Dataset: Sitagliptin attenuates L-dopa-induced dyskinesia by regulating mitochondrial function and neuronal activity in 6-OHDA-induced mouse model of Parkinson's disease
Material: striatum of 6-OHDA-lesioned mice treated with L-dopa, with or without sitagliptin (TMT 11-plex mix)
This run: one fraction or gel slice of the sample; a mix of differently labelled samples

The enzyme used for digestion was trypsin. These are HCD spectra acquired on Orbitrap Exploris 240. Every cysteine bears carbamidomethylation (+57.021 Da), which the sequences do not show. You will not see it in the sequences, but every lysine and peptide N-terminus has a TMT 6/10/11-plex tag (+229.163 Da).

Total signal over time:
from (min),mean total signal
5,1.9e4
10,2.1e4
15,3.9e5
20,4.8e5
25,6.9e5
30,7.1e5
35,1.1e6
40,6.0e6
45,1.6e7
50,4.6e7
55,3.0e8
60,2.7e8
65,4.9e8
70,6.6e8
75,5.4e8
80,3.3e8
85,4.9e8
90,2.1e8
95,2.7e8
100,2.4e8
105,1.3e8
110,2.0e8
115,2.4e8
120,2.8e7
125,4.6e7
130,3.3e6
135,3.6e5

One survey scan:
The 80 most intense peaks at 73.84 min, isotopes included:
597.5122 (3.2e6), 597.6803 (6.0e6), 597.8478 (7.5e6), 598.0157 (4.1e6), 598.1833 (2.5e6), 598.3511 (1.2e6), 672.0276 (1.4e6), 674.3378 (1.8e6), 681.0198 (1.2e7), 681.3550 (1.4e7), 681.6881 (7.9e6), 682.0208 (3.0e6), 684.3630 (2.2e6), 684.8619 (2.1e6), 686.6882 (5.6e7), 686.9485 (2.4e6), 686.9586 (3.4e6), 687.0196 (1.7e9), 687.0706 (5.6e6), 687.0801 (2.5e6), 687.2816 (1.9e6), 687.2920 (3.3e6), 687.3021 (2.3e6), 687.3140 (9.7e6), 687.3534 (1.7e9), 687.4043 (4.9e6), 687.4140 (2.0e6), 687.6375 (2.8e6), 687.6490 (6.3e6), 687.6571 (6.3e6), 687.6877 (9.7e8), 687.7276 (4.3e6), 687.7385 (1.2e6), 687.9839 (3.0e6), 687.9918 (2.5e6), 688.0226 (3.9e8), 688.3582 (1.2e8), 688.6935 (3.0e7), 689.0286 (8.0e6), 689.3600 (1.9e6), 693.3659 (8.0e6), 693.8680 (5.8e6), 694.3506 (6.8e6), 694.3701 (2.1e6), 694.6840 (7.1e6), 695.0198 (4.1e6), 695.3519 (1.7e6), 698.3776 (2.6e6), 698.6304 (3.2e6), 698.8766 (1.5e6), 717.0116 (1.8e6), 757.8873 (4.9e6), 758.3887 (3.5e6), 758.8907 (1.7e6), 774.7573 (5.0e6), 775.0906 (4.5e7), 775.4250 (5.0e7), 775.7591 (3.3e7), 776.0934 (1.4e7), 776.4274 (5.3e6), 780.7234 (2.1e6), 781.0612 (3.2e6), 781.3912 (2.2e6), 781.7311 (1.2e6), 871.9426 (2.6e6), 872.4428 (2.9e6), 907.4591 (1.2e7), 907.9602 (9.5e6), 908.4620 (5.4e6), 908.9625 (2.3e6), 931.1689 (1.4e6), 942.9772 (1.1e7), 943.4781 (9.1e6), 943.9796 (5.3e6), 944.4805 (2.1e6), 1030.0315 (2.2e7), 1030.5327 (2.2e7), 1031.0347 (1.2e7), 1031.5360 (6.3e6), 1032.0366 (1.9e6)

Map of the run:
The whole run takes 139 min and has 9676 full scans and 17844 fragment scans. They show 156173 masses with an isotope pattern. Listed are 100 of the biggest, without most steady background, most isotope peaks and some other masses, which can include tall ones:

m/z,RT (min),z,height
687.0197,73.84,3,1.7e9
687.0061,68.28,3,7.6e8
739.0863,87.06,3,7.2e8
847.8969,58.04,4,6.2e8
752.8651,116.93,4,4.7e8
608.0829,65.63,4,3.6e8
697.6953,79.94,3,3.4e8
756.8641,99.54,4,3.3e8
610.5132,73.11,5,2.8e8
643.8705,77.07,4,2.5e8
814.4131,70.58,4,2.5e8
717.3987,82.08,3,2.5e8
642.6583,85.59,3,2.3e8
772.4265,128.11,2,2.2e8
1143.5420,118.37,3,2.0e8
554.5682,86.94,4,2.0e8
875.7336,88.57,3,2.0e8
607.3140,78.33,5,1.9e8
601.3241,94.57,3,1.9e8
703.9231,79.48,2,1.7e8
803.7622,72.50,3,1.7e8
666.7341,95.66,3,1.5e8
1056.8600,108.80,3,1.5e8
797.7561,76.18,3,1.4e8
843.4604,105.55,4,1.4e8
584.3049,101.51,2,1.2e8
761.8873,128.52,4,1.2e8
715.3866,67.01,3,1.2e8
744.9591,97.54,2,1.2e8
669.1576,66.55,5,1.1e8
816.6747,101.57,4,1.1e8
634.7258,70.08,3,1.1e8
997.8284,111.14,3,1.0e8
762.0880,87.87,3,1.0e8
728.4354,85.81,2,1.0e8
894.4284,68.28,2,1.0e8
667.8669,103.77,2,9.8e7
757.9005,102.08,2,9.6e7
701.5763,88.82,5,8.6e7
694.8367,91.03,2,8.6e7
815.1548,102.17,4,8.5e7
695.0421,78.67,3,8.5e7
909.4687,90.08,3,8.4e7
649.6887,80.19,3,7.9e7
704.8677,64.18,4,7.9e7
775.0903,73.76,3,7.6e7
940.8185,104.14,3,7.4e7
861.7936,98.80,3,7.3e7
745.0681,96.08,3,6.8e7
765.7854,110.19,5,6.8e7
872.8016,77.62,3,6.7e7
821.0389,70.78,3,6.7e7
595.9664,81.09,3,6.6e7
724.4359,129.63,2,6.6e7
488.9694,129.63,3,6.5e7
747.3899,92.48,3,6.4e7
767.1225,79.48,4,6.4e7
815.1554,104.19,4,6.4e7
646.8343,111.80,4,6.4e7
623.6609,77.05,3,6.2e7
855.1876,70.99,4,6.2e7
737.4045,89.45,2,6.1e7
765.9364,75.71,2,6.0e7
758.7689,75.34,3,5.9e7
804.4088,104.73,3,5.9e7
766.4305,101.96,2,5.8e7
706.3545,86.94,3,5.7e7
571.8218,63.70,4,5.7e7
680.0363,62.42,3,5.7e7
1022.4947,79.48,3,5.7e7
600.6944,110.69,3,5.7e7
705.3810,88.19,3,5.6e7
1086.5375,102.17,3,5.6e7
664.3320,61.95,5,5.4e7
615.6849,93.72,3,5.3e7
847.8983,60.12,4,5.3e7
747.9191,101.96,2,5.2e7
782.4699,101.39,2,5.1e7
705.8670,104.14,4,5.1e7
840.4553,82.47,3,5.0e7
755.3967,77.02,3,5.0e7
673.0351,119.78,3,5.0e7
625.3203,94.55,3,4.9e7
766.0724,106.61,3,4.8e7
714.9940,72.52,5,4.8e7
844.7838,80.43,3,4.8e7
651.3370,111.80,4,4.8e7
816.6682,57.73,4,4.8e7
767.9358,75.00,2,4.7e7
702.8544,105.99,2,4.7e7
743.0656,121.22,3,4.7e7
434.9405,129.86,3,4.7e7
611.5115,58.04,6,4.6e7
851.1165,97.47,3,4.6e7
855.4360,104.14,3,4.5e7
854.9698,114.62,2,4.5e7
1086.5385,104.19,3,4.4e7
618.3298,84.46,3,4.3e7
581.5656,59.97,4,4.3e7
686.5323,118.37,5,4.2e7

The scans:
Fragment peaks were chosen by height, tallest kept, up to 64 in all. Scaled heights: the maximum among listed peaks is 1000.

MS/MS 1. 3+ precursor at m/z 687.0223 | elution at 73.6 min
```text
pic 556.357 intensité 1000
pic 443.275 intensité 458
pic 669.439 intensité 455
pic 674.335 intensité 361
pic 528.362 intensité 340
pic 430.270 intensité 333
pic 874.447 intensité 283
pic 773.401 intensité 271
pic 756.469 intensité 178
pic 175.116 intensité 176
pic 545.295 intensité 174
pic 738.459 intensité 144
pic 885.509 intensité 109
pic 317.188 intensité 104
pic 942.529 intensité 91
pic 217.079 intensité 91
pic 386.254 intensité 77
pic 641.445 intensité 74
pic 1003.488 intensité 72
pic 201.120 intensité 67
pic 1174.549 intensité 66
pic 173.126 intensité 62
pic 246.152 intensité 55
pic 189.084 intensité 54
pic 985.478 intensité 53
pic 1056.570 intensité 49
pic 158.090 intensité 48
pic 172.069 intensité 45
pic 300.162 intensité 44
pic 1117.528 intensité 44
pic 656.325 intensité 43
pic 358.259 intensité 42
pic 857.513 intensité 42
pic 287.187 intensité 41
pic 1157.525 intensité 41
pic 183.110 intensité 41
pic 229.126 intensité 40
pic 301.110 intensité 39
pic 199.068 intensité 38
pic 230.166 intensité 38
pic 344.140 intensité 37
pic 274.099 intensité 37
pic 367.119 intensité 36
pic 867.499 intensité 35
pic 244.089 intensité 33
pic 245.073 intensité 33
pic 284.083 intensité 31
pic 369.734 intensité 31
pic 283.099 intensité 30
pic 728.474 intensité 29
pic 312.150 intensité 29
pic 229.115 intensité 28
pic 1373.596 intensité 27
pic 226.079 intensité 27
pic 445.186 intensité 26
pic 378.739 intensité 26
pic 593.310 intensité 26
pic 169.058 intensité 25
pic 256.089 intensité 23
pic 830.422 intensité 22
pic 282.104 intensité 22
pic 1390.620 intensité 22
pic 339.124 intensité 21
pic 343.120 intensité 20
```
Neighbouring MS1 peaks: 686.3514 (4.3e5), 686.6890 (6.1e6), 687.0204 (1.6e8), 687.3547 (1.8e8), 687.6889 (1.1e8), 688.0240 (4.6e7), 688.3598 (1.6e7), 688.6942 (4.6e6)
Peak labels:
  158.090 y1-NH3
  172.069 int GN
  173.126 int IS-CO
  175.116 y1
  183.110 int IS-H2O
  189.084 int SE-CO
  199.068 int SE-H2O
  201.120 int IS
  217.079 int SE
  226.079 int NE-H2O
  229.115 int VE
  229.126 y2-NH3
  230.166 whole tag
  244.089 int NE
  245.073 int ED
  246.152 y2
  256.089 int SEG-H2O
  274.099 int SEG
  283.099 int EGN-H2O
  287.187 b1
  300.162 y3-NH3
  301.110 int EGN
  317.188 y3
  344.140 int VED
  358.259 a2
  386.254 b2
  430.270 y4
  443.275 b3
  445.186 int TVED
  528.362 a4
  545.295 y5
  556.357 b4
  641.445 a5
  656.325 y6-H2O
  669.439 b5
  674.335 y6
  728.474 a6
  738.459 b6-H2O
  756.469 b6
  773.401 y7
  857.513 a7
  867.499 b7-H2O
  874.447 y8
  885.509 b7
  942.529 b8
  985.478 y9-H2O
  1003.488 y9
  1056.570 b9
  1117.528 y10
  1157.525 y11-NH3
  1174.549 y11
  1373.596 y13-NH3
  1390.620 y13
Top candidate: GVGIISEGNETVEDIAAR (confidence 0.99)
Source protein: Sodium/potassium-transporting ATPase subunit alpha-3 (Atp1a3, Q6PIC6) (or a close relative)

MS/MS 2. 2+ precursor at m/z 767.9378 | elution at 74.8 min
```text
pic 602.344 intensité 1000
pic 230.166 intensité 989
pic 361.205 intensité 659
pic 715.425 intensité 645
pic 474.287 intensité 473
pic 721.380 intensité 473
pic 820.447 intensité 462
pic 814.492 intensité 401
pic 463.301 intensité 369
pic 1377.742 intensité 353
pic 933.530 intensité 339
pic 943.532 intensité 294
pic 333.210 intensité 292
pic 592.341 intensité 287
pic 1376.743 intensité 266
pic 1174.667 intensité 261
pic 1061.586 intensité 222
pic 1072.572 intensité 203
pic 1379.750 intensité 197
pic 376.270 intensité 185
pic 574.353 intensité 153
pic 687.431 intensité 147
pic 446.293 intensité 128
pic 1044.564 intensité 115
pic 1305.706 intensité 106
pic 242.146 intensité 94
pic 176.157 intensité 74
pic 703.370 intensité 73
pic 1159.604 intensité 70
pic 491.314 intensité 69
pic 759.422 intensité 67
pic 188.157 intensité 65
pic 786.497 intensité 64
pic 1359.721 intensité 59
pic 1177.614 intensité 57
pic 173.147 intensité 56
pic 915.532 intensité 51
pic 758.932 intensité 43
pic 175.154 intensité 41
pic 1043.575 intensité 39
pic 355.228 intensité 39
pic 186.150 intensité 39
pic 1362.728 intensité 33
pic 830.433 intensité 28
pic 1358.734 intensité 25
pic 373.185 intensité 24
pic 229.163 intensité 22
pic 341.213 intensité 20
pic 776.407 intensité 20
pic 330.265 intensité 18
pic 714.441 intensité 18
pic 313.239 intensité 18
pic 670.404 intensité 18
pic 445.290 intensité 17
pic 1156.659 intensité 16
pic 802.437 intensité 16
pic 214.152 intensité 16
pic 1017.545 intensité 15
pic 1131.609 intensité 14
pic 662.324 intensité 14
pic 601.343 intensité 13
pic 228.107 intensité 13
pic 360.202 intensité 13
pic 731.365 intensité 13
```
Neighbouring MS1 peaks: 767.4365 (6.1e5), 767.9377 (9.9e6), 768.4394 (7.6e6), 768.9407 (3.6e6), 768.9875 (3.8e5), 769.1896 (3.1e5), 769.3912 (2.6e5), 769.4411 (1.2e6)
Peak labels:
  214.152 int LQ-CO
  230.166 whole tag
  242.146 int LQ
  333.210 a1
  341.213 int QLV
  355.228 int LQL
  361.205 b1
  376.270 y1
  445.290 y2-H2O
  446.293 a2
  463.301 y2
  474.287 b2
  574.353 a3
  592.341 y3
  602.344 b3
  687.431 a4
  703.370 y4-H2O
  715.425 b4
  721.380 y4
  758.932 p-H2O++
  759.422 p-NH3++
  786.497 a5
  802.437 y5-H2O
  814.492 b5
  820.447 y5
  915.532 a6
  933.530 y6
  943.532 b6
  1043.575 y7-H2O
  1044.564 y7-NH3
  1061.586 y7
  1072.572 b7
  1131.609 a8
  1156.659 y8-H2O
  1159.604 b8
  1174.667 y8
Top candidate: MLQLVEESK (confidence 0.99)
Source protein: Synaptosomal-associated protein 25 (Snap25, P60879)

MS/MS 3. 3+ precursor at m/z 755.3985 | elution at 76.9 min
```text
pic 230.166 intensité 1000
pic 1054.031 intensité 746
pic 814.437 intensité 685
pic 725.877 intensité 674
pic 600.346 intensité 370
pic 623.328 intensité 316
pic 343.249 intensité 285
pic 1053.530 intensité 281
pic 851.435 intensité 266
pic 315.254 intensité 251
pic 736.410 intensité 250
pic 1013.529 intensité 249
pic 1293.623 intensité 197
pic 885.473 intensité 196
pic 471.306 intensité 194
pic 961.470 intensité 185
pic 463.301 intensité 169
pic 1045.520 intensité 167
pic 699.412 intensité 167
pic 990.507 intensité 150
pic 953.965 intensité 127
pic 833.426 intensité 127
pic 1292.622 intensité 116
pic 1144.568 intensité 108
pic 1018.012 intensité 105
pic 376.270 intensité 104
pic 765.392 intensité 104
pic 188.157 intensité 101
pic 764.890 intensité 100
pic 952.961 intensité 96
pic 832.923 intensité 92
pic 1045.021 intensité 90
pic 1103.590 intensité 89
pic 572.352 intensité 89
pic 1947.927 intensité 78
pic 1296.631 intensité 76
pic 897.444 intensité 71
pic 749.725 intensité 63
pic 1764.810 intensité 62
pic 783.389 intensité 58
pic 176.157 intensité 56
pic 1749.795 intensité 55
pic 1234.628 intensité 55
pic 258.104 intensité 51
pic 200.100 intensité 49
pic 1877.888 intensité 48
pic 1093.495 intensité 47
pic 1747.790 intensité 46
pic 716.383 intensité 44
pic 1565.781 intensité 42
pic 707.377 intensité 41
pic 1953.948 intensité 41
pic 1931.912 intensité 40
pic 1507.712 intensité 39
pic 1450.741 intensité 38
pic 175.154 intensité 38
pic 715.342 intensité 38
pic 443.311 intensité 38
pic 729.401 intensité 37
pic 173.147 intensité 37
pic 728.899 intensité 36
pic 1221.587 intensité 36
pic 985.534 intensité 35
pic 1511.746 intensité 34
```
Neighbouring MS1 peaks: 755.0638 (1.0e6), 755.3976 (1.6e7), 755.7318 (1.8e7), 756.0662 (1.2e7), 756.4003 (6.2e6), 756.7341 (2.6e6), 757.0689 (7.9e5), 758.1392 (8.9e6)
Peak labels:
  200.100 int AQ
  230.166 whole tag
  258.104 int QE
  315.254 a1
  343.249 b1
  376.270 y1
  443.311 a2
  463.301 y2
  471.306 b2
  572.352 a3
  600.346 b3
  623.328 y3
  699.412 b4
  707.377 b10++
  725.877 y10++
  736.410 y4
  749.725 p-NH3+++
  764.890 b11++
  765.392 b11++ M+1
  783.389 y11++
  814.437 b5
  832.923 y12++
  833.426 y5-H2O
  851.435 y5
  885.473 b6
  897.444 y13++
  952.961 y14-NH3++
  961.470 y14++
  985.534 a7
  990.507 y6-NH3
  1013.529 b7
  1103.590 y7-NH3
  1144.568 b8
  1234.628 y8-NH3
  1450.741 y10
  1511.746 b11-NH3
  1565.781 y11
Top candidate: IQEVDAQMLRDICSK (confidence 0.99)
Source protein: Cytochrome b-c1 complex subunit 1, mitochondrial (Uqcrc1, Q9CZ13)

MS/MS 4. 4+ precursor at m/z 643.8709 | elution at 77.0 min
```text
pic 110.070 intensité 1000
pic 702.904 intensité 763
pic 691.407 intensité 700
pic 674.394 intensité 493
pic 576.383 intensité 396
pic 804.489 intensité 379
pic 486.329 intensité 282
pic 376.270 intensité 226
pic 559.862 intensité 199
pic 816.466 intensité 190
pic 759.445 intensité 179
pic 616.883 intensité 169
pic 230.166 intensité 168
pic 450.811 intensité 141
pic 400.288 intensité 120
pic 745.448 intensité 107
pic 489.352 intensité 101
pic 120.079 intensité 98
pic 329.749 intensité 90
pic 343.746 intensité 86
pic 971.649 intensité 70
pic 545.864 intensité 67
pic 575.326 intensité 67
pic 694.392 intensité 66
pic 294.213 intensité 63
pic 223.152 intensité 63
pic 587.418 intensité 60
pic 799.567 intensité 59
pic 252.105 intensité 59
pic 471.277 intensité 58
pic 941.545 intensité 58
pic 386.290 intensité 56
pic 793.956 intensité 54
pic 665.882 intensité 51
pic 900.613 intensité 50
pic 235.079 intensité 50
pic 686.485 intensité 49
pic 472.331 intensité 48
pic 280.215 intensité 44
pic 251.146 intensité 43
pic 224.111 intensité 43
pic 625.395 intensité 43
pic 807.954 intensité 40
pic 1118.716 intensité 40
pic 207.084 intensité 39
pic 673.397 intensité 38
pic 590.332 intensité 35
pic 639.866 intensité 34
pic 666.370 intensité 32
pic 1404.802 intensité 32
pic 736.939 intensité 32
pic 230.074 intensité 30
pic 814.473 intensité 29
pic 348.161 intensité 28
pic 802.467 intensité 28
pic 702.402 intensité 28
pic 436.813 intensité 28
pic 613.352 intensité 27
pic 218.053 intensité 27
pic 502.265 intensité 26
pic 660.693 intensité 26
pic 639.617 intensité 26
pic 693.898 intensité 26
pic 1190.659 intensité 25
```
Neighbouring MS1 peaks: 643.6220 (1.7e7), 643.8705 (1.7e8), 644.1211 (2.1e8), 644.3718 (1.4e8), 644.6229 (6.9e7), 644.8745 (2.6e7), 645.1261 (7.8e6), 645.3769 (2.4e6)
Peak labels:
  110.070 imm H
  120.079 imm F
  223.152 int HL-CO
  224.111 int NH-CO
  230.074 int ND
  230.166 whole tag
  251.146 int HL
  252.105 int NH
  294.213 b1++
  343.746 b2++
  376.270 y1
  400.288 b3++
  450.811 b4++
  471.277 y6++
  486.329 b5++
  489.352 y2
  559.862 b6++
  576.383 y3
  587.418 b1
  590.332 b12+++
  613.352 y9++
  616.883 b7++
  639.617 p-NH3++++
  639.866 p-NH3++++ M+1
  665.882 b8-NH3++
  666.370 b14+++
  673.397 y4-H2O
  674.394 b8++
  686.485 b2
  691.407 y4
  693.898 b9-H2O++
  694.392 b9-NH3++
  702.904 b9++
  759.445 b10++
  799.567 b3
  804.489 y5
  807.954 b11-NH3++
  816.466 b11++
  900.613 b4
  941.545 y6
  971.649 b5
  1118.716 b6
  1404.802 b9
Top candidate: KVITAFNDGLNHLDSLK (confidence 0.99)
Source protein: Hemoglobin subunit beta-1 (Hbb-b1, P02088) (or a close relative)

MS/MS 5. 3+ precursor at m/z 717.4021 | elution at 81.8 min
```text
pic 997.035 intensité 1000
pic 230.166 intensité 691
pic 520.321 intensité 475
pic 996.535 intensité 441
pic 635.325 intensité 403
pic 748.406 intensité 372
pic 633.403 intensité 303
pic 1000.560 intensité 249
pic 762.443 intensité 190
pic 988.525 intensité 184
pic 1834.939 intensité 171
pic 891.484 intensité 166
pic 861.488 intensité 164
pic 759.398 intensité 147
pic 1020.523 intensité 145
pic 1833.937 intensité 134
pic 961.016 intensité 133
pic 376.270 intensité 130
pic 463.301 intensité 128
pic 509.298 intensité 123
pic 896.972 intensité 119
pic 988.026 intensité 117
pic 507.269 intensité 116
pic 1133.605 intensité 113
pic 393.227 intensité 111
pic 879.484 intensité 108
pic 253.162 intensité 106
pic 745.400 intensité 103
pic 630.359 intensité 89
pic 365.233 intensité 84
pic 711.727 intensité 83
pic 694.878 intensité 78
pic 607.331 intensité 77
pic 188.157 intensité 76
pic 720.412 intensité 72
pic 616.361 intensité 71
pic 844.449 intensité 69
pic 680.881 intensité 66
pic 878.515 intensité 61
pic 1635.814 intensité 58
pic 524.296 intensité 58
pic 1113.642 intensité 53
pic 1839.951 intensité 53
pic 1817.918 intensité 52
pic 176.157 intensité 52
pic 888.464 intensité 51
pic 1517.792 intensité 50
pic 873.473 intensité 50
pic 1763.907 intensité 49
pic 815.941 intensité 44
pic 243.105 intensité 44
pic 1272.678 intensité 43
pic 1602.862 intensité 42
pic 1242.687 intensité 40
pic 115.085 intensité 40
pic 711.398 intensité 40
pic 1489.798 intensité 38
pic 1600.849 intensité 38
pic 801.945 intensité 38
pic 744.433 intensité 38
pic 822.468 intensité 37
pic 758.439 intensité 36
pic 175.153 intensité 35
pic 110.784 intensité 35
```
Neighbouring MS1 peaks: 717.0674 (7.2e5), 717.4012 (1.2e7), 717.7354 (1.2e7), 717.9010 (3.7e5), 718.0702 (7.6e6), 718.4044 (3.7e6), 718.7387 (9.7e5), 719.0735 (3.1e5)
Peak labels:
  230.166 whole tag
  243.105 int NQ
  365.233 a1
  376.270 y1
  393.227 b1
  463.301 y2
  507.269 b2
  509.298 b6++
  520.321 y3
  607.331 a3
  630.359 b8++
  633.403 y4
  635.325 b3
  694.878 b9++
  711.398 p-H2O+++
  711.727 p-NH3+++
  720.412 a4
  744.433 y5-H2O
  748.406 b4
  758.439 y11++
  759.398 b10++
  762.443 y5
  815.941 b11++
  822.468 y12++
  844.449 b12++
  861.488 b5
  873.473 y6-H2O
  879.484 y13++
  891.484 y6
  1000.560 b6-NH3
  1020.523 y7
  1113.642 b7-NH3
  1133.605 y8
  1242.687 b8-NH3
  1272.678 y9-NH3
  1489.798 a10
  1517.792 b10
Top candidate: YNQILRIEEELGSK (confidence 0.99)
Source protein: Alpha-enolase (Eno1, P17182)

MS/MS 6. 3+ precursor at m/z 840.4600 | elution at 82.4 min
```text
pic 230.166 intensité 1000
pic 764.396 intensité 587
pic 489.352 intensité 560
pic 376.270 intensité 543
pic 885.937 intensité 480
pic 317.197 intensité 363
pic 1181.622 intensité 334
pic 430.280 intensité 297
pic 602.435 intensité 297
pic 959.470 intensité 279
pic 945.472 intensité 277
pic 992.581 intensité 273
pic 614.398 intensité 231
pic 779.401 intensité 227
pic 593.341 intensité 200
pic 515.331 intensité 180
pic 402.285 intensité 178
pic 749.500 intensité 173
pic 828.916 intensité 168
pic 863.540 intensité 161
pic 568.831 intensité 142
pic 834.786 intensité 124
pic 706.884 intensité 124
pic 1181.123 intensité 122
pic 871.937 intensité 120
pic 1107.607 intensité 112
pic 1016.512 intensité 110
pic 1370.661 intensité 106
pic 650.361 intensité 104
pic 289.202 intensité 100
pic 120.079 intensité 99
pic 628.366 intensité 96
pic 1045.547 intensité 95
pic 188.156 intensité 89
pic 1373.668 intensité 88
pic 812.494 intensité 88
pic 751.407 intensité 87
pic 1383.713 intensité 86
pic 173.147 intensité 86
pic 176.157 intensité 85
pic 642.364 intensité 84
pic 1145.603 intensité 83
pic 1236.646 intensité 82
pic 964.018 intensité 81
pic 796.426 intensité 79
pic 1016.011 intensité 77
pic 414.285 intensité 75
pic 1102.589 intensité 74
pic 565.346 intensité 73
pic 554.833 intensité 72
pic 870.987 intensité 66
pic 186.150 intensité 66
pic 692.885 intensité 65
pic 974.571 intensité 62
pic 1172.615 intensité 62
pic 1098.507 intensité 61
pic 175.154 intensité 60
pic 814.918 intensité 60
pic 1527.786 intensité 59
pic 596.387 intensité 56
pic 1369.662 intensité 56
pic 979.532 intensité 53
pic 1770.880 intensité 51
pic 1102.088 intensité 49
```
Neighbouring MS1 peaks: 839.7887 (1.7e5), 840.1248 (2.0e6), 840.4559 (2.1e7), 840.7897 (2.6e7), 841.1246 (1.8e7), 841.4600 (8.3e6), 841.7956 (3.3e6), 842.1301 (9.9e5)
Peak labels:
  120.079 imm F
  230.166 whole tag
  289.202 a1
  317.197 b1
  376.270 y1
  402.285 a2
  430.280 b2
  489.352 y2
  565.346 a3
  568.831 b6++
  593.341 b3
  602.435 y3
  642.364 b7++
  650.361 b4
  706.884 b8++
  749.500 y4
  751.407 a5
  764.396 b9++
  779.401 b5
  828.916 b10++
  834.786 p-NH3+++
  863.540 y5
  870.987 y10++
  885.937 b11++
  959.470 b12++
  964.018 y12++
  974.571 y6-H2O
  992.581 y6
  1016.011 b13++
  1016.512 b13++ M+1
  1045.547 y13++
  1102.088 y14++
  1102.589 y14++ M+1
  1107.607 y7
  1236.646 y8
  1383.713 y9
  1527.786 b9
  1770.880 b11
Top candidate: SIYGEKFEDENFILK (confidence 0.99)
Source protein: Peptidyl-prolyl cis-trans isomerase A (Ppia, P17742)

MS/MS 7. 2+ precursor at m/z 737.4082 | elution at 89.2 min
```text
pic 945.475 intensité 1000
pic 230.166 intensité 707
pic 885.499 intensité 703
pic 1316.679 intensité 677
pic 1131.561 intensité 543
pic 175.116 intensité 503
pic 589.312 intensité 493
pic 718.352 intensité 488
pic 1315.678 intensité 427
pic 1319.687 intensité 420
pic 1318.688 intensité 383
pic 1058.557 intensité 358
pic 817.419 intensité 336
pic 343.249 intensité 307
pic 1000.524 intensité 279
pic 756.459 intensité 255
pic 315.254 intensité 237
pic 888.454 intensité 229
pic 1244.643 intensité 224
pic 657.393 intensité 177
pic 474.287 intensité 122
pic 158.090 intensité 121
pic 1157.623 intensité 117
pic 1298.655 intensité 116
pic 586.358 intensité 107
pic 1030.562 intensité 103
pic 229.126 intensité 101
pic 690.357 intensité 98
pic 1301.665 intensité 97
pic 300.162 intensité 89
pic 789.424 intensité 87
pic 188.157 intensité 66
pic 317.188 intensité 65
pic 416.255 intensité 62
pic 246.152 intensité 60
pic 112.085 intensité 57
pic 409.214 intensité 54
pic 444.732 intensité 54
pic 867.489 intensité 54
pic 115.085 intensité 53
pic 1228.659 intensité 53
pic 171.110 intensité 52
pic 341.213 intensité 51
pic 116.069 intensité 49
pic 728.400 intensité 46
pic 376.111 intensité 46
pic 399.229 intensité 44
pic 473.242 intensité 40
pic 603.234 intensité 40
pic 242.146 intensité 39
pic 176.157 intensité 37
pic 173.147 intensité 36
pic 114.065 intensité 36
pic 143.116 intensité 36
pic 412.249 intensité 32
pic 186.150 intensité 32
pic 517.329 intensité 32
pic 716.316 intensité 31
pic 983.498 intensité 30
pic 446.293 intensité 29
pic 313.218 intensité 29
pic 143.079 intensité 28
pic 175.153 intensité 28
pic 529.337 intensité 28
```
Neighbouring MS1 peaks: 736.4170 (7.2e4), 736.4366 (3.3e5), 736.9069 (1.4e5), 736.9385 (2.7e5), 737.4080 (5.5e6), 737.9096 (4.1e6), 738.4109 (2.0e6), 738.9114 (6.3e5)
Peak labels:
  112.085 imm R-NH3
  115.085 int AA-CO
  143.079 int AA
  143.116 int VA-CO
  158.090 y1-NH3
  171.110 int VA
  175.116 y1
  229.126 y2-NH3
  230.166 whole tag
  242.146 int AGI
  246.152 y2
  300.162 y3-NH3
  315.254 a1
  317.188 y3
  341.213 int VAGI
  343.249 b1
  376.111 int MDE
  399.229 y4-NH3
  416.255 y4
  446.293 a2
  474.287 b2
  529.337 y5
  586.358 y6
  589.312 b3
  657.393 y7
  690.357 a4
  718.352 b4
  728.400 p-H2O++
  756.459 y8
  789.424 a5
  817.419 b5
  867.489 y9-H2O
  885.499 y9
  888.454 b6
  945.475 b7
  983.498 y10-NH3
  1000.524 y10
  1030.562 a8
  1058.557 b8
  1131.561 y11
  1157.623 b9
  1228.659 b10
Top candidate: LMDEVAGIVAAR (confidence 0.99)
Source protein: Cytosolic acyl coenzyme A thioester hydrolase (Acot7, Q91V12)

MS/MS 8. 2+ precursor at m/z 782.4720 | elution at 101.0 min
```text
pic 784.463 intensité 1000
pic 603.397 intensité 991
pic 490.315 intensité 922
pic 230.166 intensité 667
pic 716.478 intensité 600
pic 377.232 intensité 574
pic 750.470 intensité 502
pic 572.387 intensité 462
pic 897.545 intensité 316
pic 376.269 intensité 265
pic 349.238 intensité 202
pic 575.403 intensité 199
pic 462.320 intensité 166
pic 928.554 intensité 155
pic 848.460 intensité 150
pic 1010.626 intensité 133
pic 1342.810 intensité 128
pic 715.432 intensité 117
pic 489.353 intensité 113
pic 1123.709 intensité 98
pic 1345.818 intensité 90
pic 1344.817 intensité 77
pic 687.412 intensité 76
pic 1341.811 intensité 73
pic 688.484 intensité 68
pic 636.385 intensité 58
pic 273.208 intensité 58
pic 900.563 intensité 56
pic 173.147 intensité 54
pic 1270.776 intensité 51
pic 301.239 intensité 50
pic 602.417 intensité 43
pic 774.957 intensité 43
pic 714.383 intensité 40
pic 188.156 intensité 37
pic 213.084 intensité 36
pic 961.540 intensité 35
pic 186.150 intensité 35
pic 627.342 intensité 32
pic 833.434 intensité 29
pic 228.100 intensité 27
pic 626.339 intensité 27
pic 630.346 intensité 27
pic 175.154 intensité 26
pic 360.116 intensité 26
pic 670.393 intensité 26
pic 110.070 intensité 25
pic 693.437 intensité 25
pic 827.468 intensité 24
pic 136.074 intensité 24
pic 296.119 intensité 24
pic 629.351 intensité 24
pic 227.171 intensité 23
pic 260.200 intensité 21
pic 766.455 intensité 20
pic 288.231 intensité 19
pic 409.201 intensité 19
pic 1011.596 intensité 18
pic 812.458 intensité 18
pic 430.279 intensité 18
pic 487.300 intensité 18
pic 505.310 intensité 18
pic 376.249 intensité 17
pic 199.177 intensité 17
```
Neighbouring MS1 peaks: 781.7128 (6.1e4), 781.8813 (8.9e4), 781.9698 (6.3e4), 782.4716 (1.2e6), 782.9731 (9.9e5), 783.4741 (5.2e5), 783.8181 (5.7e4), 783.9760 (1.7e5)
Peak labels:
  199.177 int LI-CO
  213.084 int PD
  227.171 int LI
  230.166 whole tag
  349.238 a1
  360.116 int PDM(+15.99)
  376.269 y1
  377.232 b1
  462.320 a2
  489.353 y2
  490.315 b2
  572.387 y3-CH4SO
  575.403 a3
  603.397 b3
  636.385 y3
  687.412 y4-CH4SO
  688.484 a4
  716.478 b4
  750.470 p-CH4SO++
  784.463 y5-CH4SO
  848.460 y5
  897.545 y6-CH4SO
  900.563 a6
  928.554 b6
  961.540 y6
  1010.626 y7-CH4SO
  1011.596 b7-CH4SO
  1123.709 y8-CH4SO
Top candidate: FLILPDM(+15.99)LK (confidence 0.99)
Source protein: Small nuclear ribonucleoprotein Sm D3 (Snrpd3, P62320)

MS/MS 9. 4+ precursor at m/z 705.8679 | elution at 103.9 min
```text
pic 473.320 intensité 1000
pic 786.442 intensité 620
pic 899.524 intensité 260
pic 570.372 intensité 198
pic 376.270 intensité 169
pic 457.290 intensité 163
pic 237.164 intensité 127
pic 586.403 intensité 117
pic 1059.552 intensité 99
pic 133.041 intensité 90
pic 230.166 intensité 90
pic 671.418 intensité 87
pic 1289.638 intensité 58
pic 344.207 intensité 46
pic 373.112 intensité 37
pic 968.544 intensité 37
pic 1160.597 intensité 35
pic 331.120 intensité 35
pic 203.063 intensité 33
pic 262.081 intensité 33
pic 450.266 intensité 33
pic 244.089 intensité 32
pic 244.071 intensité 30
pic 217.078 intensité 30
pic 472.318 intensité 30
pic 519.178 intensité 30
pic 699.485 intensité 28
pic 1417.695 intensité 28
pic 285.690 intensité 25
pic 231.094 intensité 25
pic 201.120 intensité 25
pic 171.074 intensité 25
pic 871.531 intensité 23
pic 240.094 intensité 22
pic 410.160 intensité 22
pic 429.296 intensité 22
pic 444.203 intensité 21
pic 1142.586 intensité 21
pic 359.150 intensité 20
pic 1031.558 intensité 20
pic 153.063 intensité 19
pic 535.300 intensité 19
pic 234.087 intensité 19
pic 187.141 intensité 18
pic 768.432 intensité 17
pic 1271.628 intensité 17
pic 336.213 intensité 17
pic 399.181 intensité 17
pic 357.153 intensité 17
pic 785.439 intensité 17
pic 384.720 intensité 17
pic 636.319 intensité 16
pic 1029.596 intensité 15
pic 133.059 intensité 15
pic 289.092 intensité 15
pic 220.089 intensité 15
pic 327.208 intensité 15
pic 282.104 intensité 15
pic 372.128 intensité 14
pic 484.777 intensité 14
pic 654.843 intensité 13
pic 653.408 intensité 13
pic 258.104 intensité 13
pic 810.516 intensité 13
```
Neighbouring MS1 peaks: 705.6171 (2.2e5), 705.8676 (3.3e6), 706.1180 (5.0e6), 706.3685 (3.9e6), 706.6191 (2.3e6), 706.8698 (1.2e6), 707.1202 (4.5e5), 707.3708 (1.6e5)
Peak labels:
  133.041 imm C(cam)
  201.120 int LS
  203.063 int SD
  217.078 int TD
  230.166 whole tag
  231.094 int TE
  234.087 int CT-CO
  237.164 y2++
  240.094 int EQ-H2O
  244.071 int CT-H2O
  244.089 int DQ
  258.104 int EQ
  262.081 int CT
  289.092 int QC
  331.120 int SDQ
  344.207 b1
  359.150 int TEQ
  376.270 y1
  429.296 a2
  444.203 int LSDQ
  457.290 b2
  473.320 y2
  519.178 int CTEQ
  570.372 b3
  586.403 y3
  653.408 b4-H2O
  671.418 b4
  699.485 y4
  768.432 b5-H2O
  786.442 b5
  810.516 y5-NH3
  871.531 a6
  899.524 b6
  1029.596 y7
  1031.558 a7
  1059.552 b7
  1142.586 b8-H2O
  1160.597 b8
  1271.628 b9-H2O
  1289.638 b9
  1417.695 b10
Top candidate: NLITDICTEQCTLSDQLLPK (confidence 0.99)
Source protein: Nck-associated protein 1 (Nckap1, P28660)

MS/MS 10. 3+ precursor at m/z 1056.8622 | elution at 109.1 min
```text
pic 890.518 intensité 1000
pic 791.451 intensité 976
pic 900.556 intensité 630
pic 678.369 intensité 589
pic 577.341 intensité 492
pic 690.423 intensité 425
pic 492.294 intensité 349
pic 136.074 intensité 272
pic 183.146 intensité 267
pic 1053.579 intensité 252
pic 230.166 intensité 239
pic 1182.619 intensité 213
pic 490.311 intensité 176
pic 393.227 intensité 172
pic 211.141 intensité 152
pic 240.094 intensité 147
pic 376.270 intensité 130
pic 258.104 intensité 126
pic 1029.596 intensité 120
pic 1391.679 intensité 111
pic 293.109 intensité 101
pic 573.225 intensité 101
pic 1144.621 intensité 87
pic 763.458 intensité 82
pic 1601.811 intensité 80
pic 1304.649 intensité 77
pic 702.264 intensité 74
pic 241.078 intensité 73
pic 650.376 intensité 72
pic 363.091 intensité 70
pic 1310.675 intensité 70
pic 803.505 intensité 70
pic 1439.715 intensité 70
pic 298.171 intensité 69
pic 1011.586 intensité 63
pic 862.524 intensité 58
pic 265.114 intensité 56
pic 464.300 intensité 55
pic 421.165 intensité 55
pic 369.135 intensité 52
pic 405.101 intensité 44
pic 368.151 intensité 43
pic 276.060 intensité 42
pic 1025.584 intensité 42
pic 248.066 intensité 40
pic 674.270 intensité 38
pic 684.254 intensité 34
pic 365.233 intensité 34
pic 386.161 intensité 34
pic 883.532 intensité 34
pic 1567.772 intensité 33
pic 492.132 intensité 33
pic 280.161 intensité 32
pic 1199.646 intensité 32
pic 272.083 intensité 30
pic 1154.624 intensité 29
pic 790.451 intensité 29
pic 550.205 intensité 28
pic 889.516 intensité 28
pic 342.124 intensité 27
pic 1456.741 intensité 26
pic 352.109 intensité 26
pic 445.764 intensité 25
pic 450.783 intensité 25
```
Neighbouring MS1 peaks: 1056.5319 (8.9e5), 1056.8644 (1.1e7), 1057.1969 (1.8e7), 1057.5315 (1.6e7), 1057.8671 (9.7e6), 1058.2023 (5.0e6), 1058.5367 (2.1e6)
Peak labels:
  136.074 imm Y
  183.146 int PL-CO
  211.141 int PL
  230.166 whole tag
  240.094 int EQ-H2O
  248.066 int SC
  258.104 int EQ
  265.114 int YE-CO
  276.060 int CD
  280.161 int PLS-H2O
  293.109 int YE
  298.171 int PLS
  342.124 int DEP
  363.091 int SCD
  365.233 a1
  368.151 int QEQ-H2O
  376.270 y1
  386.161 int QEQ
  393.227 b1
  405.101 int CDE
  421.165 int YEQ
  450.783 y6++
  464.300 a2
  490.311 y2
  492.132 int SCDE
  492.294 b2
  550.205 int YEQE
  573.225 int PLSCD
  577.341 y3
  650.376 a3
  678.369 b3
  690.423 y4
  702.264 int PLSCDE
  763.458 a4
  791.451 b4
  803.505 y5
  862.524 a5
  883.532 y6-NH3
  890.518 b5
  900.556 y6
  1011.586 y7-H2O
  1025.584 a6
  1029.596 y7
  1053.579 b6
  1144.621 y8
  1154.624 a7
  1182.619 b7
  1304.649 y9
  1310.675 b8
  1391.679 y10
  1439.715 b9
  1567.772 b10
  1601.811 y12
Top candidate: YVWLVYEQEQPLSCDEPILSNK (confidence 0.90)
Source protein: Phosphatidylethanolamine-binding protein 1 (Pebp1, P70296)

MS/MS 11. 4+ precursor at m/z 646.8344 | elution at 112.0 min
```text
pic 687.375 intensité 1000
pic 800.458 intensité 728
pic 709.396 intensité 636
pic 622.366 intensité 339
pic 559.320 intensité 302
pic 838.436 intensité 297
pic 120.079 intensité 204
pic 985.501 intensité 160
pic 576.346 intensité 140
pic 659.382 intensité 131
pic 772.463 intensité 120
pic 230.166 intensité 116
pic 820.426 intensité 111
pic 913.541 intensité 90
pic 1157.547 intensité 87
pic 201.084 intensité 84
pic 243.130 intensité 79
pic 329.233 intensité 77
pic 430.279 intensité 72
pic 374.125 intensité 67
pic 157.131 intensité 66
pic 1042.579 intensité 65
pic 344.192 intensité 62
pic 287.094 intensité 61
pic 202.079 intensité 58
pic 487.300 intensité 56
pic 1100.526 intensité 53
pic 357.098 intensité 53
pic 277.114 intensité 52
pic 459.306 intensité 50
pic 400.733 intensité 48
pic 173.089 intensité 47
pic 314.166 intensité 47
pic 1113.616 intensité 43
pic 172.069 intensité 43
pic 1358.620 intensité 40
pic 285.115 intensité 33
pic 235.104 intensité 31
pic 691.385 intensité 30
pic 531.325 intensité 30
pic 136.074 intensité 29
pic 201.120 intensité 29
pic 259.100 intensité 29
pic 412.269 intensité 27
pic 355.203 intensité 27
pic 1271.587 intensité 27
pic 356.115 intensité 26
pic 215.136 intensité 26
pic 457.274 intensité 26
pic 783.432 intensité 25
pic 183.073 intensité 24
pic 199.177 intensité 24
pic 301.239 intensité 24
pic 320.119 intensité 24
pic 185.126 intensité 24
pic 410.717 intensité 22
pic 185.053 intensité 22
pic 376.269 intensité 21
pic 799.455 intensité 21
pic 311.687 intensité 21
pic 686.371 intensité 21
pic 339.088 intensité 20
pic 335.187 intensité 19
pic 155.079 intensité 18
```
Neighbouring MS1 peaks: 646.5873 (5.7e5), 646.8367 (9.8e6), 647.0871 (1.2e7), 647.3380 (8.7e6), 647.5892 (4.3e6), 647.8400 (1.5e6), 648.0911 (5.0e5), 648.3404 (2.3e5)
Peak labels:
  120.079 imm F
  136.074 imm Y
  157.131 int AI-CO
  172.069 int NG
  173.089 int EA-CO
  183.073 int EA-H2O
  185.126 int AI
  201.084 int EA
  201.120 int IS
  202.079 int SN
  215.136 int IE-CO
  230.166 whole tag
  243.130 int IE
  259.100 int SNG
  277.114 int FE
  287.094 int NGD
  301.239 a1
  311.687 y3++
  314.166 int IEA
  320.119 int GDF
  329.233 b1
  355.203 y4++
  374.125 int SNGD
  376.269 y1
  410.717 y5-H2O++
  412.269 b2-H2O
  430.279 b2
  459.306 y2
  531.325 a3
  559.320 b3
  622.366 y3
  659.382 a4
  687.375 b4
  691.385 y4-H2O
  709.396 y4
  772.463 a5
  783.432 b5-NH3
  800.458 b5
  820.426 y5-H2O
  838.436 y5
  913.541 b6
  985.501 y6
  1042.579 b7
  1100.526 y7
  1113.616 b8
  1157.547 y8
  1271.587 y9
  1358.620 y10
Top candidate: VTEQLIEAISNGDFESYT(-18.01)K (confidence 0.90)
Source protein: Calcium/calmodulin-dependent protein kinase type II subunit alpha (Camk2a, P11798)

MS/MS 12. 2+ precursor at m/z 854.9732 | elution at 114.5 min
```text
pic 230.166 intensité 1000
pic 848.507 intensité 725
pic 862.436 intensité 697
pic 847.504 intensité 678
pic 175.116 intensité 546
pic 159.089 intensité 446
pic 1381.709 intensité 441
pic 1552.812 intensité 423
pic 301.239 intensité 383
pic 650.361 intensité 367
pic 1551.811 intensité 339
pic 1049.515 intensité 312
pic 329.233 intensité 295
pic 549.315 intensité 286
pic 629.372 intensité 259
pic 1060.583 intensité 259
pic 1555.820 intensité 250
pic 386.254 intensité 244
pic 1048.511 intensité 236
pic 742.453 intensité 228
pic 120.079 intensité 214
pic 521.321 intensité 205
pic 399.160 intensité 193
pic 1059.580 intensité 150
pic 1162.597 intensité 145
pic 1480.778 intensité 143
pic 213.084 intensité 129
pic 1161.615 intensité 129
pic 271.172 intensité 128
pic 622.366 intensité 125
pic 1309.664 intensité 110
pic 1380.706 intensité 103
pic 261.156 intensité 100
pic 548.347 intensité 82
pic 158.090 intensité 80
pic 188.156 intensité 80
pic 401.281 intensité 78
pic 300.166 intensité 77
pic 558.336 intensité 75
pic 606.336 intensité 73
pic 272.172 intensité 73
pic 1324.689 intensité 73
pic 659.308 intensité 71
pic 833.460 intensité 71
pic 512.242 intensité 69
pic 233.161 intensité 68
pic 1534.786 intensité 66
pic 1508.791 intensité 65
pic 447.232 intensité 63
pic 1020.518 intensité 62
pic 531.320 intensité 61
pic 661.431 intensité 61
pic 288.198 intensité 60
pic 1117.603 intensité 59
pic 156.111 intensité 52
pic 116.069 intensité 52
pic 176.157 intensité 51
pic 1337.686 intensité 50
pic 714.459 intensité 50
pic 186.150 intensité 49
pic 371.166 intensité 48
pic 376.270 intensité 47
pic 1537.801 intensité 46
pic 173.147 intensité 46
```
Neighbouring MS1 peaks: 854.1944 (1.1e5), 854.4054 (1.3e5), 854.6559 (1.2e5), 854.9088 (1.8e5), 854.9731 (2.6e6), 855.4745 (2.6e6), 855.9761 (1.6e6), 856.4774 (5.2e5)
Peak labels:
  120.079 imm F
  158.090 y1-NH3
  159.089 imm W
  175.116 y1
  213.084 int PD
  230.166 whole tag
  233.161 int IF-CO
  261.156 int IF
  271.172 y2-NH3
  272.172 int WI-CO
  288.198 y2
  300.166 int WI
  301.239 a1
  329.233 b1
  386.254 b2
  399.160 int PDW
  401.281 y3
  447.232 int WIF
  512.242 int PDWI
  521.321 a3
  531.320 y4-NH3
  548.347 y4
  549.315 b3
  622.366 a4
  650.361 b4
  659.308 int PDWIF
  661.431 y5
  847.504 y6
  848.507 y6 M+1
  862.436 b6
  1020.518 a7
  1048.511 b7
  1059.580 y8
  1380.706 y11
Top candidate: VGYTPDWIFLLR (confidence 0.99)
Source protein: Clathrin heavy chain 1 (Cltc, Q68FD5)

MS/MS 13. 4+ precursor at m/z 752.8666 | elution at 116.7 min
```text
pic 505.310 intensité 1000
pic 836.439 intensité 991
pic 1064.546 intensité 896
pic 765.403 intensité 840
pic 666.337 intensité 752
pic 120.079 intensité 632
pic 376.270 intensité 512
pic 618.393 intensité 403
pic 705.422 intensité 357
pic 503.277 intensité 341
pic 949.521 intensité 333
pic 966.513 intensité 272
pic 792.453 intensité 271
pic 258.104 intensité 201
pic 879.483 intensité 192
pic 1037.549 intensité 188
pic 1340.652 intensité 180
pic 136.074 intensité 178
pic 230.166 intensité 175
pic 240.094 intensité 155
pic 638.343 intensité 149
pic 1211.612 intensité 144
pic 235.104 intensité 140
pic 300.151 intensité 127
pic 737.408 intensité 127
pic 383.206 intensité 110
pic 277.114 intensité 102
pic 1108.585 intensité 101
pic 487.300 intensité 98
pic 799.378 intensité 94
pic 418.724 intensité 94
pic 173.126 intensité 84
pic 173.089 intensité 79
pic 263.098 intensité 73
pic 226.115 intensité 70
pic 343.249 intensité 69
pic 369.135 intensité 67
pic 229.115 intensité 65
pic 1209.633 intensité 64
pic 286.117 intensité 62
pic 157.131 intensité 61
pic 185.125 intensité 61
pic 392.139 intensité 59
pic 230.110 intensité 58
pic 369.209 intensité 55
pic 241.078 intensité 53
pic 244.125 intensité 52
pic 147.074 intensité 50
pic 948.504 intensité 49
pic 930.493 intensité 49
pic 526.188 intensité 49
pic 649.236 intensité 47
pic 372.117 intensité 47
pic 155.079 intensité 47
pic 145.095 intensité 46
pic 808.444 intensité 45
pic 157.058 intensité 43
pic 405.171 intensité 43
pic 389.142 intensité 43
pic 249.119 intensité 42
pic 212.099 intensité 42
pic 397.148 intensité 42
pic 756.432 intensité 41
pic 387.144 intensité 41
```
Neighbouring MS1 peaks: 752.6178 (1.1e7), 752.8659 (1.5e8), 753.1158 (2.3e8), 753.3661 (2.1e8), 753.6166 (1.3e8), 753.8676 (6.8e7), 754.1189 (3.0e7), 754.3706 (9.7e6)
Peak labels:
  120.079 imm F
  136.074 imm Y
  145.095 int AT-CO
  155.079 int AT-H2O
  157.131 int AL-CO
  173.089 int AT
  185.125 int AL
  212.099 int AAS-H2O
  226.115 int ATA-H2O
  229.115 int LD
  230.110 int AAS
  230.166 whole tag
  235.104 int DF-CO
  240.094 int EQ-H2O
  244.125 int ATA
  249.119 int FE-CO
  258.104 int EQ
  263.098 int DF
  277.114 int FE
  300.151 int ALD
  343.249 b1
  369.135 int EQE-H2O
  376.270 y1
  387.144 int EQE
  389.142 int QEM
  392.139 int DFE
  405.171 int FEQ
  487.300 y2-H2O
  503.277 b2
  505.310 y2
  618.393 y3
  638.343 a3
  666.337 b3
  705.422 y4
  737.408 a4
  765.403 b4
  792.453 y5
  808.444 a5
  836.439 b5
  879.483 y6
  948.504 y7-H2O
  949.521 b6
  966.513 y7
  1037.549 y8
  1064.546 b7
  1108.585 y9
  1209.633 y10
  1211.612 b8
  1340.652 b9
Top candidate: LCYVALDFEQEMATAASSSSLEK (confidence 0.99)
Source protein: Actin, cytoplasmic 2 (Actg1, P63260) (or a close relative)

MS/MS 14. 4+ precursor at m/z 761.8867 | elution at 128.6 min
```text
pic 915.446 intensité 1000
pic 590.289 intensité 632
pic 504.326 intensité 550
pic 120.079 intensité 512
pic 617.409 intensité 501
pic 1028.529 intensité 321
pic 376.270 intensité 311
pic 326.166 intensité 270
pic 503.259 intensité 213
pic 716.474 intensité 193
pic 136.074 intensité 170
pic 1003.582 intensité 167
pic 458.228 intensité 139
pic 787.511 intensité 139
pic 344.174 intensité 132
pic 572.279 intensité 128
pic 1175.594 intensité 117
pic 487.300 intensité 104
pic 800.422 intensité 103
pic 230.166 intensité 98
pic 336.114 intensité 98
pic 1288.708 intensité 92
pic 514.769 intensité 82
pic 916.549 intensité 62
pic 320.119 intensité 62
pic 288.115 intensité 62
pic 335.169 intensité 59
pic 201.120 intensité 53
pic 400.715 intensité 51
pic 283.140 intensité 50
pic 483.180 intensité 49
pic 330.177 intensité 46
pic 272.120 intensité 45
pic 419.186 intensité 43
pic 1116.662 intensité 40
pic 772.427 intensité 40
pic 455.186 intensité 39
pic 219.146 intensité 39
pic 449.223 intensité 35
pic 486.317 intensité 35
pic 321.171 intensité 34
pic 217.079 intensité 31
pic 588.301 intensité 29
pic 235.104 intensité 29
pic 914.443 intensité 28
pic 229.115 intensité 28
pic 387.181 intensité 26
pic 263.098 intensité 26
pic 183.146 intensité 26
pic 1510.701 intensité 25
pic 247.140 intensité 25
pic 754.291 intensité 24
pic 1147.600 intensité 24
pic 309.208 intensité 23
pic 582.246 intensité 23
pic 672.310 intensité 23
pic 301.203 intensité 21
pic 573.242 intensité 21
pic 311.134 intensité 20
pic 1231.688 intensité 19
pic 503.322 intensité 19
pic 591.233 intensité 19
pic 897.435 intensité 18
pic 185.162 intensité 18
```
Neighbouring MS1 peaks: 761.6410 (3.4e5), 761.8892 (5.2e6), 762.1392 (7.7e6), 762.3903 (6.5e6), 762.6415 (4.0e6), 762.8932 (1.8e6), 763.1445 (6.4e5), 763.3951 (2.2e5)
Peak labels:
  120.079 imm F
  136.074 imm Y
  201.120 int IS
  217.079 int SE
  219.146 int FV-CO
  229.115 int ID
  230.166 whole tag
  235.104 int DF-CO
  247.140 int FV
  263.098 int DF
  272.120 int VGD
  283.140 int FY-CO
  288.115 int SEA
  301.203 b1
  309.208 y3++
  311.134 int FY
  320.119 int GDF
  326.166 int PID
  336.114 int YGD
  376.270 y1
  387.181 int SEAV
  419.186 int GDFV
  483.180 int FYGD
  486.317 y2-H2O
  487.300 y2-NH3
  503.259 b3
  504.326 y2
  572.279 b4-H2O
  590.289 b4
  617.409 y3
  716.474 y4
  772.427 a6
  787.511 y5
  800.422 b6
  897.435 b7-H2O
  915.446 b7
  916.549 y6
  1003.582 y7
  1028.529 b8
  1116.662 y8
  1147.600 a9
  1175.594 b9
  1231.688 y9
  1288.708 y10
  1510.701 b12
Top candidate: ASDSPIDLFYGDFVGDISEAVIQK (confidence 0.90)
Source protein: Guanine deaminase (Gda, Q9R111)

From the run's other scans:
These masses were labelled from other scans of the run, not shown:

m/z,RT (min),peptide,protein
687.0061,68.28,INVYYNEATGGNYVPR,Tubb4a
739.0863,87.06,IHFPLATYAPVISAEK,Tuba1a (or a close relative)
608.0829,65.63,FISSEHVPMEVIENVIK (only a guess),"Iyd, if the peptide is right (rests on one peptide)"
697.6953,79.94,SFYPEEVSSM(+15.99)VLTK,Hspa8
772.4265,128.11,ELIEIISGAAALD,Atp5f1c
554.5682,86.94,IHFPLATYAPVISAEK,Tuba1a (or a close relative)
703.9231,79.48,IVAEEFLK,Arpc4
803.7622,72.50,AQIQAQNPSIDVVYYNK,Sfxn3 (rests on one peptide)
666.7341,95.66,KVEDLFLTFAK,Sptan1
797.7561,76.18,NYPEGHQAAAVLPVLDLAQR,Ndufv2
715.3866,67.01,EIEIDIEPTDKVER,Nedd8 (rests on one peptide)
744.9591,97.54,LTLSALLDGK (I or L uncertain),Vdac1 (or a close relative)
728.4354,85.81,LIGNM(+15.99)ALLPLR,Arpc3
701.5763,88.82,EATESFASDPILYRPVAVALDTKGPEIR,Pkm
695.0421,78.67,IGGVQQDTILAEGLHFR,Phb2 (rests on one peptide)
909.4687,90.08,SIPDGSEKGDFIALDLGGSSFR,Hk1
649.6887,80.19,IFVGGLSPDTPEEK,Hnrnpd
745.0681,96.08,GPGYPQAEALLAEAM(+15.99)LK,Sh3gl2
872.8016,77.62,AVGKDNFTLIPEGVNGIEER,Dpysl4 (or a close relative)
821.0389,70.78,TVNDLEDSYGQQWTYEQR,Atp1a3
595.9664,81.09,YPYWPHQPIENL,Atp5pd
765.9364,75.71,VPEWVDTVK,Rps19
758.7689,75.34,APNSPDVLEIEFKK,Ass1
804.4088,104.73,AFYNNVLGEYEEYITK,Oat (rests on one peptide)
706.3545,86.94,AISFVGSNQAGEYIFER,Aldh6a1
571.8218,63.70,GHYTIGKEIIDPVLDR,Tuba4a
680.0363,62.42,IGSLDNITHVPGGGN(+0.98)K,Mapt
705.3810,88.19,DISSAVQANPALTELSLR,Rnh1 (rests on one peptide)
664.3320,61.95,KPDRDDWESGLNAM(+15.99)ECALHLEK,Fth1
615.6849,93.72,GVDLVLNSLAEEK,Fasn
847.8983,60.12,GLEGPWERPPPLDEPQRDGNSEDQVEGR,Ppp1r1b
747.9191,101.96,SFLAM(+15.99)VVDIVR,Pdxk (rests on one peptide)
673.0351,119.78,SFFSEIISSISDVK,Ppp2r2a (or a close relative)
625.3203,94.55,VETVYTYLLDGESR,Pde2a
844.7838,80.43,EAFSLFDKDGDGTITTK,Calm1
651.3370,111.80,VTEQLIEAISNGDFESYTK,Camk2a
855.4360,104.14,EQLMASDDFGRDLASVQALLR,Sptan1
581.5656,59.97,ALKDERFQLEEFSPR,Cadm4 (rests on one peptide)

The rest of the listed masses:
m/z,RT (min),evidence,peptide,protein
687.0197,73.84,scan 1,GVGIISEGNETVEDIAAR,Atp1a3 (or a close relative)
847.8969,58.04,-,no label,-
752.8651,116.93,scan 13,LCYVALDFEQEMATAASSSSLEK,Actg1 (or a close relative)
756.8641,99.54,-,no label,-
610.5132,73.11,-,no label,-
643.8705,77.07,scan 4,KVITAFNDGLNHLDSLK,Hbb-b1 (or a close relative)
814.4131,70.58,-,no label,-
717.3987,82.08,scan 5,YNQILRIEEELGSK,Eno1
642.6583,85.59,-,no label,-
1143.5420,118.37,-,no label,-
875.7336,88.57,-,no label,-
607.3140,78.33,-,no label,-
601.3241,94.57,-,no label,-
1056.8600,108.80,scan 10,YVWLVYEQEQPLSCDEPILSNK,Pebp1
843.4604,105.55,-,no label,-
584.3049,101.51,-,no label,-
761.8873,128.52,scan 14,ASDSPIDLFYGDFVGDISEAVIQK,Gda
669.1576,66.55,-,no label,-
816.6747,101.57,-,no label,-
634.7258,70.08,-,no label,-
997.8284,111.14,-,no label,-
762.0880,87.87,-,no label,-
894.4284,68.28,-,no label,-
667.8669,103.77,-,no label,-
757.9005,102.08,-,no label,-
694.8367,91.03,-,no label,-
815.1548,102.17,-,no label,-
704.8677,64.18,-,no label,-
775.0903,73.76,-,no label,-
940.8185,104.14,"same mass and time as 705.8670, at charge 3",NLITDICTEQCTLSDQLLPK,Nckap1
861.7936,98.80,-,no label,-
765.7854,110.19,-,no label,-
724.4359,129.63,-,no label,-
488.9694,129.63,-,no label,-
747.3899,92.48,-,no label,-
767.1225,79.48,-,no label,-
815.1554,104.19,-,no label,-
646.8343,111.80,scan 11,VTEQLIEAISNGDFESYT(-18.01)K,Camk2a
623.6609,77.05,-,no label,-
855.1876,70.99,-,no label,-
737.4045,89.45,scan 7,LMDEVAGIVAAR,Acot7
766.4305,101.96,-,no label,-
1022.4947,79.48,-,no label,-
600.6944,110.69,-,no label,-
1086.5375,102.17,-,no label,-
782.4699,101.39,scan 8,FLILPDM(+15.99)LK,Snrpd3
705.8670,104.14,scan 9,NLITDICTEQCTLSDQLLPK,Nckap1
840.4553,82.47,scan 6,SIYGEKFEDENFILK,Ppia
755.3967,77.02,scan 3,IQEVDAQMLRDICSK,Uqcrc1
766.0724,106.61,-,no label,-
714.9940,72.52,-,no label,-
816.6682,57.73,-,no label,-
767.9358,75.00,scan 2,MLQLVEESK,Snap25
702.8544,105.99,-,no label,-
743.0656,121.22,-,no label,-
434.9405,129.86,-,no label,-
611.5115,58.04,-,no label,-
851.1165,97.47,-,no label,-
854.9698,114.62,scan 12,VGYTPDWIFLLR,Cltc
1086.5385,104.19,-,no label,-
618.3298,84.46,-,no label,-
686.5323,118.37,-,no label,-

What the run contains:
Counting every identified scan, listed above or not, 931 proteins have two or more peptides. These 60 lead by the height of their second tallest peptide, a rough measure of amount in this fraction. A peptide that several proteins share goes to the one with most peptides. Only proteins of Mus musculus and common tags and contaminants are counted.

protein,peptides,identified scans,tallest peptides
"Actin, cytoplasmic 2 (Actg1, P63260)",16,82,4.7e8 6.9e7 3.9e7
"Sodium/potassium-transporting ATPase subunit alpha-3 (Atp1a3, Q6PIC6)",18,60,1.7e9 6.7e7 1.9e7
"Non-selective voltage-gated ion channel VDAC1 (Vdac1, Q60932)",8,18,1.2e8 5.7e7 3.8e6
"Spectrin alpha chain, non-erythrocytic 1 (Sptan1, P16546)",30,48,1.5e8 4.5e7 1.4e7
"Peptidyl-prolyl cis-trans isomerase A (Ppia, P17742)",6,23,5.0e7 4.2e7 7.7e5
"T-complex protein 1 subunit theta (Cct8, P42932)",3,4,4.3e7 3.4e7 1.1e5
"Clathrin heavy chain 1 (Cltc, Q68FD5)",15,22,4.5e7 2.9e7 1.7e7
"Profilin-2 (Pfn2, Q9JJV2)",3,21,5.5e7 2.8e7 1.0e6
"Cytochrome b-c1 complex subunit 1, mitochondrial (Uqcrc1, Q9CZ13)",7,18,5.0e7 2.8e7 1.0e7
"Cytosolic acyl coenzyme A thioester hydrolase (Acot7, Q91V12)",2,4,6.1e7 2.6e7
"Alpha-enolase (Eno1, P17182)",20,40,2.5e8 2.5e7 1.1e7
"Heat shock protein HSP 90-alpha (Hsp90aa1, P07901)",6,26,2.1e7 2.1e7 1.7e7
"Pyruvate kinase PKM (Pkm, P52480)",18,36,8.6e7 2.0e7 1.9e7
"Tubulin beta-4A chain (Tubb4a, Q9D6F9)",15,54,7.6e8 1.9e7 1.1e7
"Hemoglobin subunit beta-1 (Hbb-b1, P02088)",6,18,2.5e8 1.9e7 6.1e6
"Tubulin alpha-4A chain (Tuba4a, P68368)",7,16,5.7e7 1.8e7 2.2e6
"Transketolase (Tkt, P40142)",9,15,2.1e7 1.8e7 1.1e7
"Vacuolar protein sorting-associated protein 35 (Vps35, Q9EQH3)",4,5,3.3e7 1.7e7 9.0e5
"Heterogeneous nuclear ribonucleoprotein D0 (Hnrnpd, Q60668)",3,6,7.9e7 1.6e7 8.0e6
"Tubulin alpha-1A chain (Tuba1a, P68369) (or a close relative)",21,89,7.2e8 1.5e7 6.0e6
"ATP synthase F(1) complex subunit gamma, mitochondrial (Atp5f1c, Q91VR2)",5,13,2.2e8 1.5e7 1.9e6
"2',3'-cyclic-nucleotide 3'-phosphodiesterase (Cnp, P16330)",6,8,3.5e7 1.5e7 1.5e6
"Fructose-bisphosphate aldolase A (Aldoa, P05064)",3,15,2.2e7 1.4e7 7.5e5
"ATP-dependent 6-phosphofructokinase, platelet type (Pfkp, Q9WUA3)",3,6,5.6e7 1.4e7 2.0e5
"Cytochrome c oxidase subunit 2 (Mtco2, P00405)",3,16,1.6e7 1.3e7 1.0e6
"Nck-associated protein 1 (Nckap1, P28660)",3,8,5.1e7 1.3e7 1.0e7
"Microtubule-associated protein tau (Mapt, P10637)",3,6,5.7e7 1.3e7 4.8e4
"Tropomyosin alpha-3 chain (Tpm3, P21107)",4,15,3.1e7 1.2e7 3.4e6
"ATP-citrate synthase (Acly, Q91V92)",5,17,1.4e7 1.1e7 4.3e5
"Albumin (ALB, P02769, Bos taurus), a common contaminant",3,8,2.0e7 9.6e6 7.0e5
"Dihydropyrimidinase-related protein 4 (Dpysl4, O35098)",8,23,6.7e7 9.4e6 7.2e6
"Parkinson disease protein 7 homolog (Park7, Q99LX0)",2,3,9.7e6 9.2e6
"Kinectin (Ktn1, Q61595)",5,5,2.7e7 9.1e6 1.3e6
"Endophilin-A1 (Sh3gl2, Q62420)",4,8,6.8e7 8.9e6 5.7e5
"Ras-related protein Rab-3A (Rab3a, P63011)",6,15,9.0e6 8.5e6 1.0e6
"Heterogeneous nuclear ribonucleoproteins A2/B1 (Hnrnpa2b1, O88569)",2,7,1.1e8 8.5e6
"ATP synthase F(1) complex subunit alpha, mitochondrial (Atp5f1a, Q03265)",14,30,8.7e6 8.3e6 6.9e6
"WD repeat-containing protein 1 (Wdr1, O88342)",4,14,1.0e7 8.3e6 1.4e6
"Heat shock cognate 71 kDa protein (Hspa8, P63017)",12,27,3.4e8 8.1e6 1.4e6
"Creatine kinase B-type (Ckb, Q04447)",13,35,8.6e6 7.9e6 6.4e6
"Pyruvate dehydrogenase E1 component subunit beta, mitochondrial (Pdhb, Q9D051)",2,6,1.9e7 7.9e6
"ATP synthase F(1) complex catalytic subunit beta, mitochondrial (Atp5f1b, P56480)",16,37,9.0e6 7.8e6 7.8e6
"BTB/POZ domain-containing protein KCTD8 (Kctd8, Q50H33)",2,7,1.3e7 7.8e6
"Microtubule-associated protein 2 (Map2, P20357)",14,33,1.6e7 7.6e6 4.6e6
"Glutaminase kidney isoform, mitochondrial (Gls, D3Z7P3)",5,8,1.2e7 7.3e6 3.8e6
"Aconitate hydratase, mitochondrial (Aco2, Q99KI0)",15,35,1.9e7 7.2e6 6.0e6
"Gamma-enolase (Eno2, P17183)",11,15,1.6e7 7.2e6 1.1e6
"Copine-5 (Cpne5, Q8JZW4)",5,6,1.5e7 7.2e6 5.8e5
"Argininosuccinate synthase (Ass1, P16460)",4,6,5.9e7 7.2e6 5.2e5
"Phosphatidylinositol 4-kinase alpha (Pi4ka, E9Q3L2)",5,5,1.3e7 6.7e6 8.5e5
"Guanine nucleotide-binding protein G(I)/G(S)/G(T) subunit beta-1 (Gnb1, P62874)",9,11,9.9e6 6.6e6 3.3e6
"Elongation factor 2 (Eef2, P58252)",12,18,2.8e7 6.5e6 6.2e6
"Methylmalonate-semialdehyde/malonate-semialdehyde dehydrogenase [acylating], mitochondrial (Aldh6a1, Q9EQ20)",4,5,5.7e7 6.4e6 6.0e6
"Tubulin polymerization-promoting protein family member 3 (Tppp3, Q9CRB6)",2,5,3.6e7 6.3e6
"Pyruvate carboxylase, mitochondrial (Pc, Q05920)",5,9,6.5e6 6.2e6 1.4e6
"Spectrin beta chain, non-erythrocytic 1 (Sptbn1, Q62261)",15,20,1.0e7 6.0e6 2.5e6
"Plectin (Plec, Q9QXS1)",5,6,1.1e7 6.0e6 2.3e6
"Nesprin-1 (Syne1, Q6ZWR6)",9,10,1.1e7 5.9e6 1.0e6
"Keratin, type I cytoskeletal 9 (KRT9, P35527, Homo sapiens), a common contaminant",5,14,1.6e7 5.8e6 4.0e5
"Aldehyde dehydrogenase X, mitochondrial (Aldh1b1, Q9CZS1)",5,7,8.1e6 5.8e6 5.0e6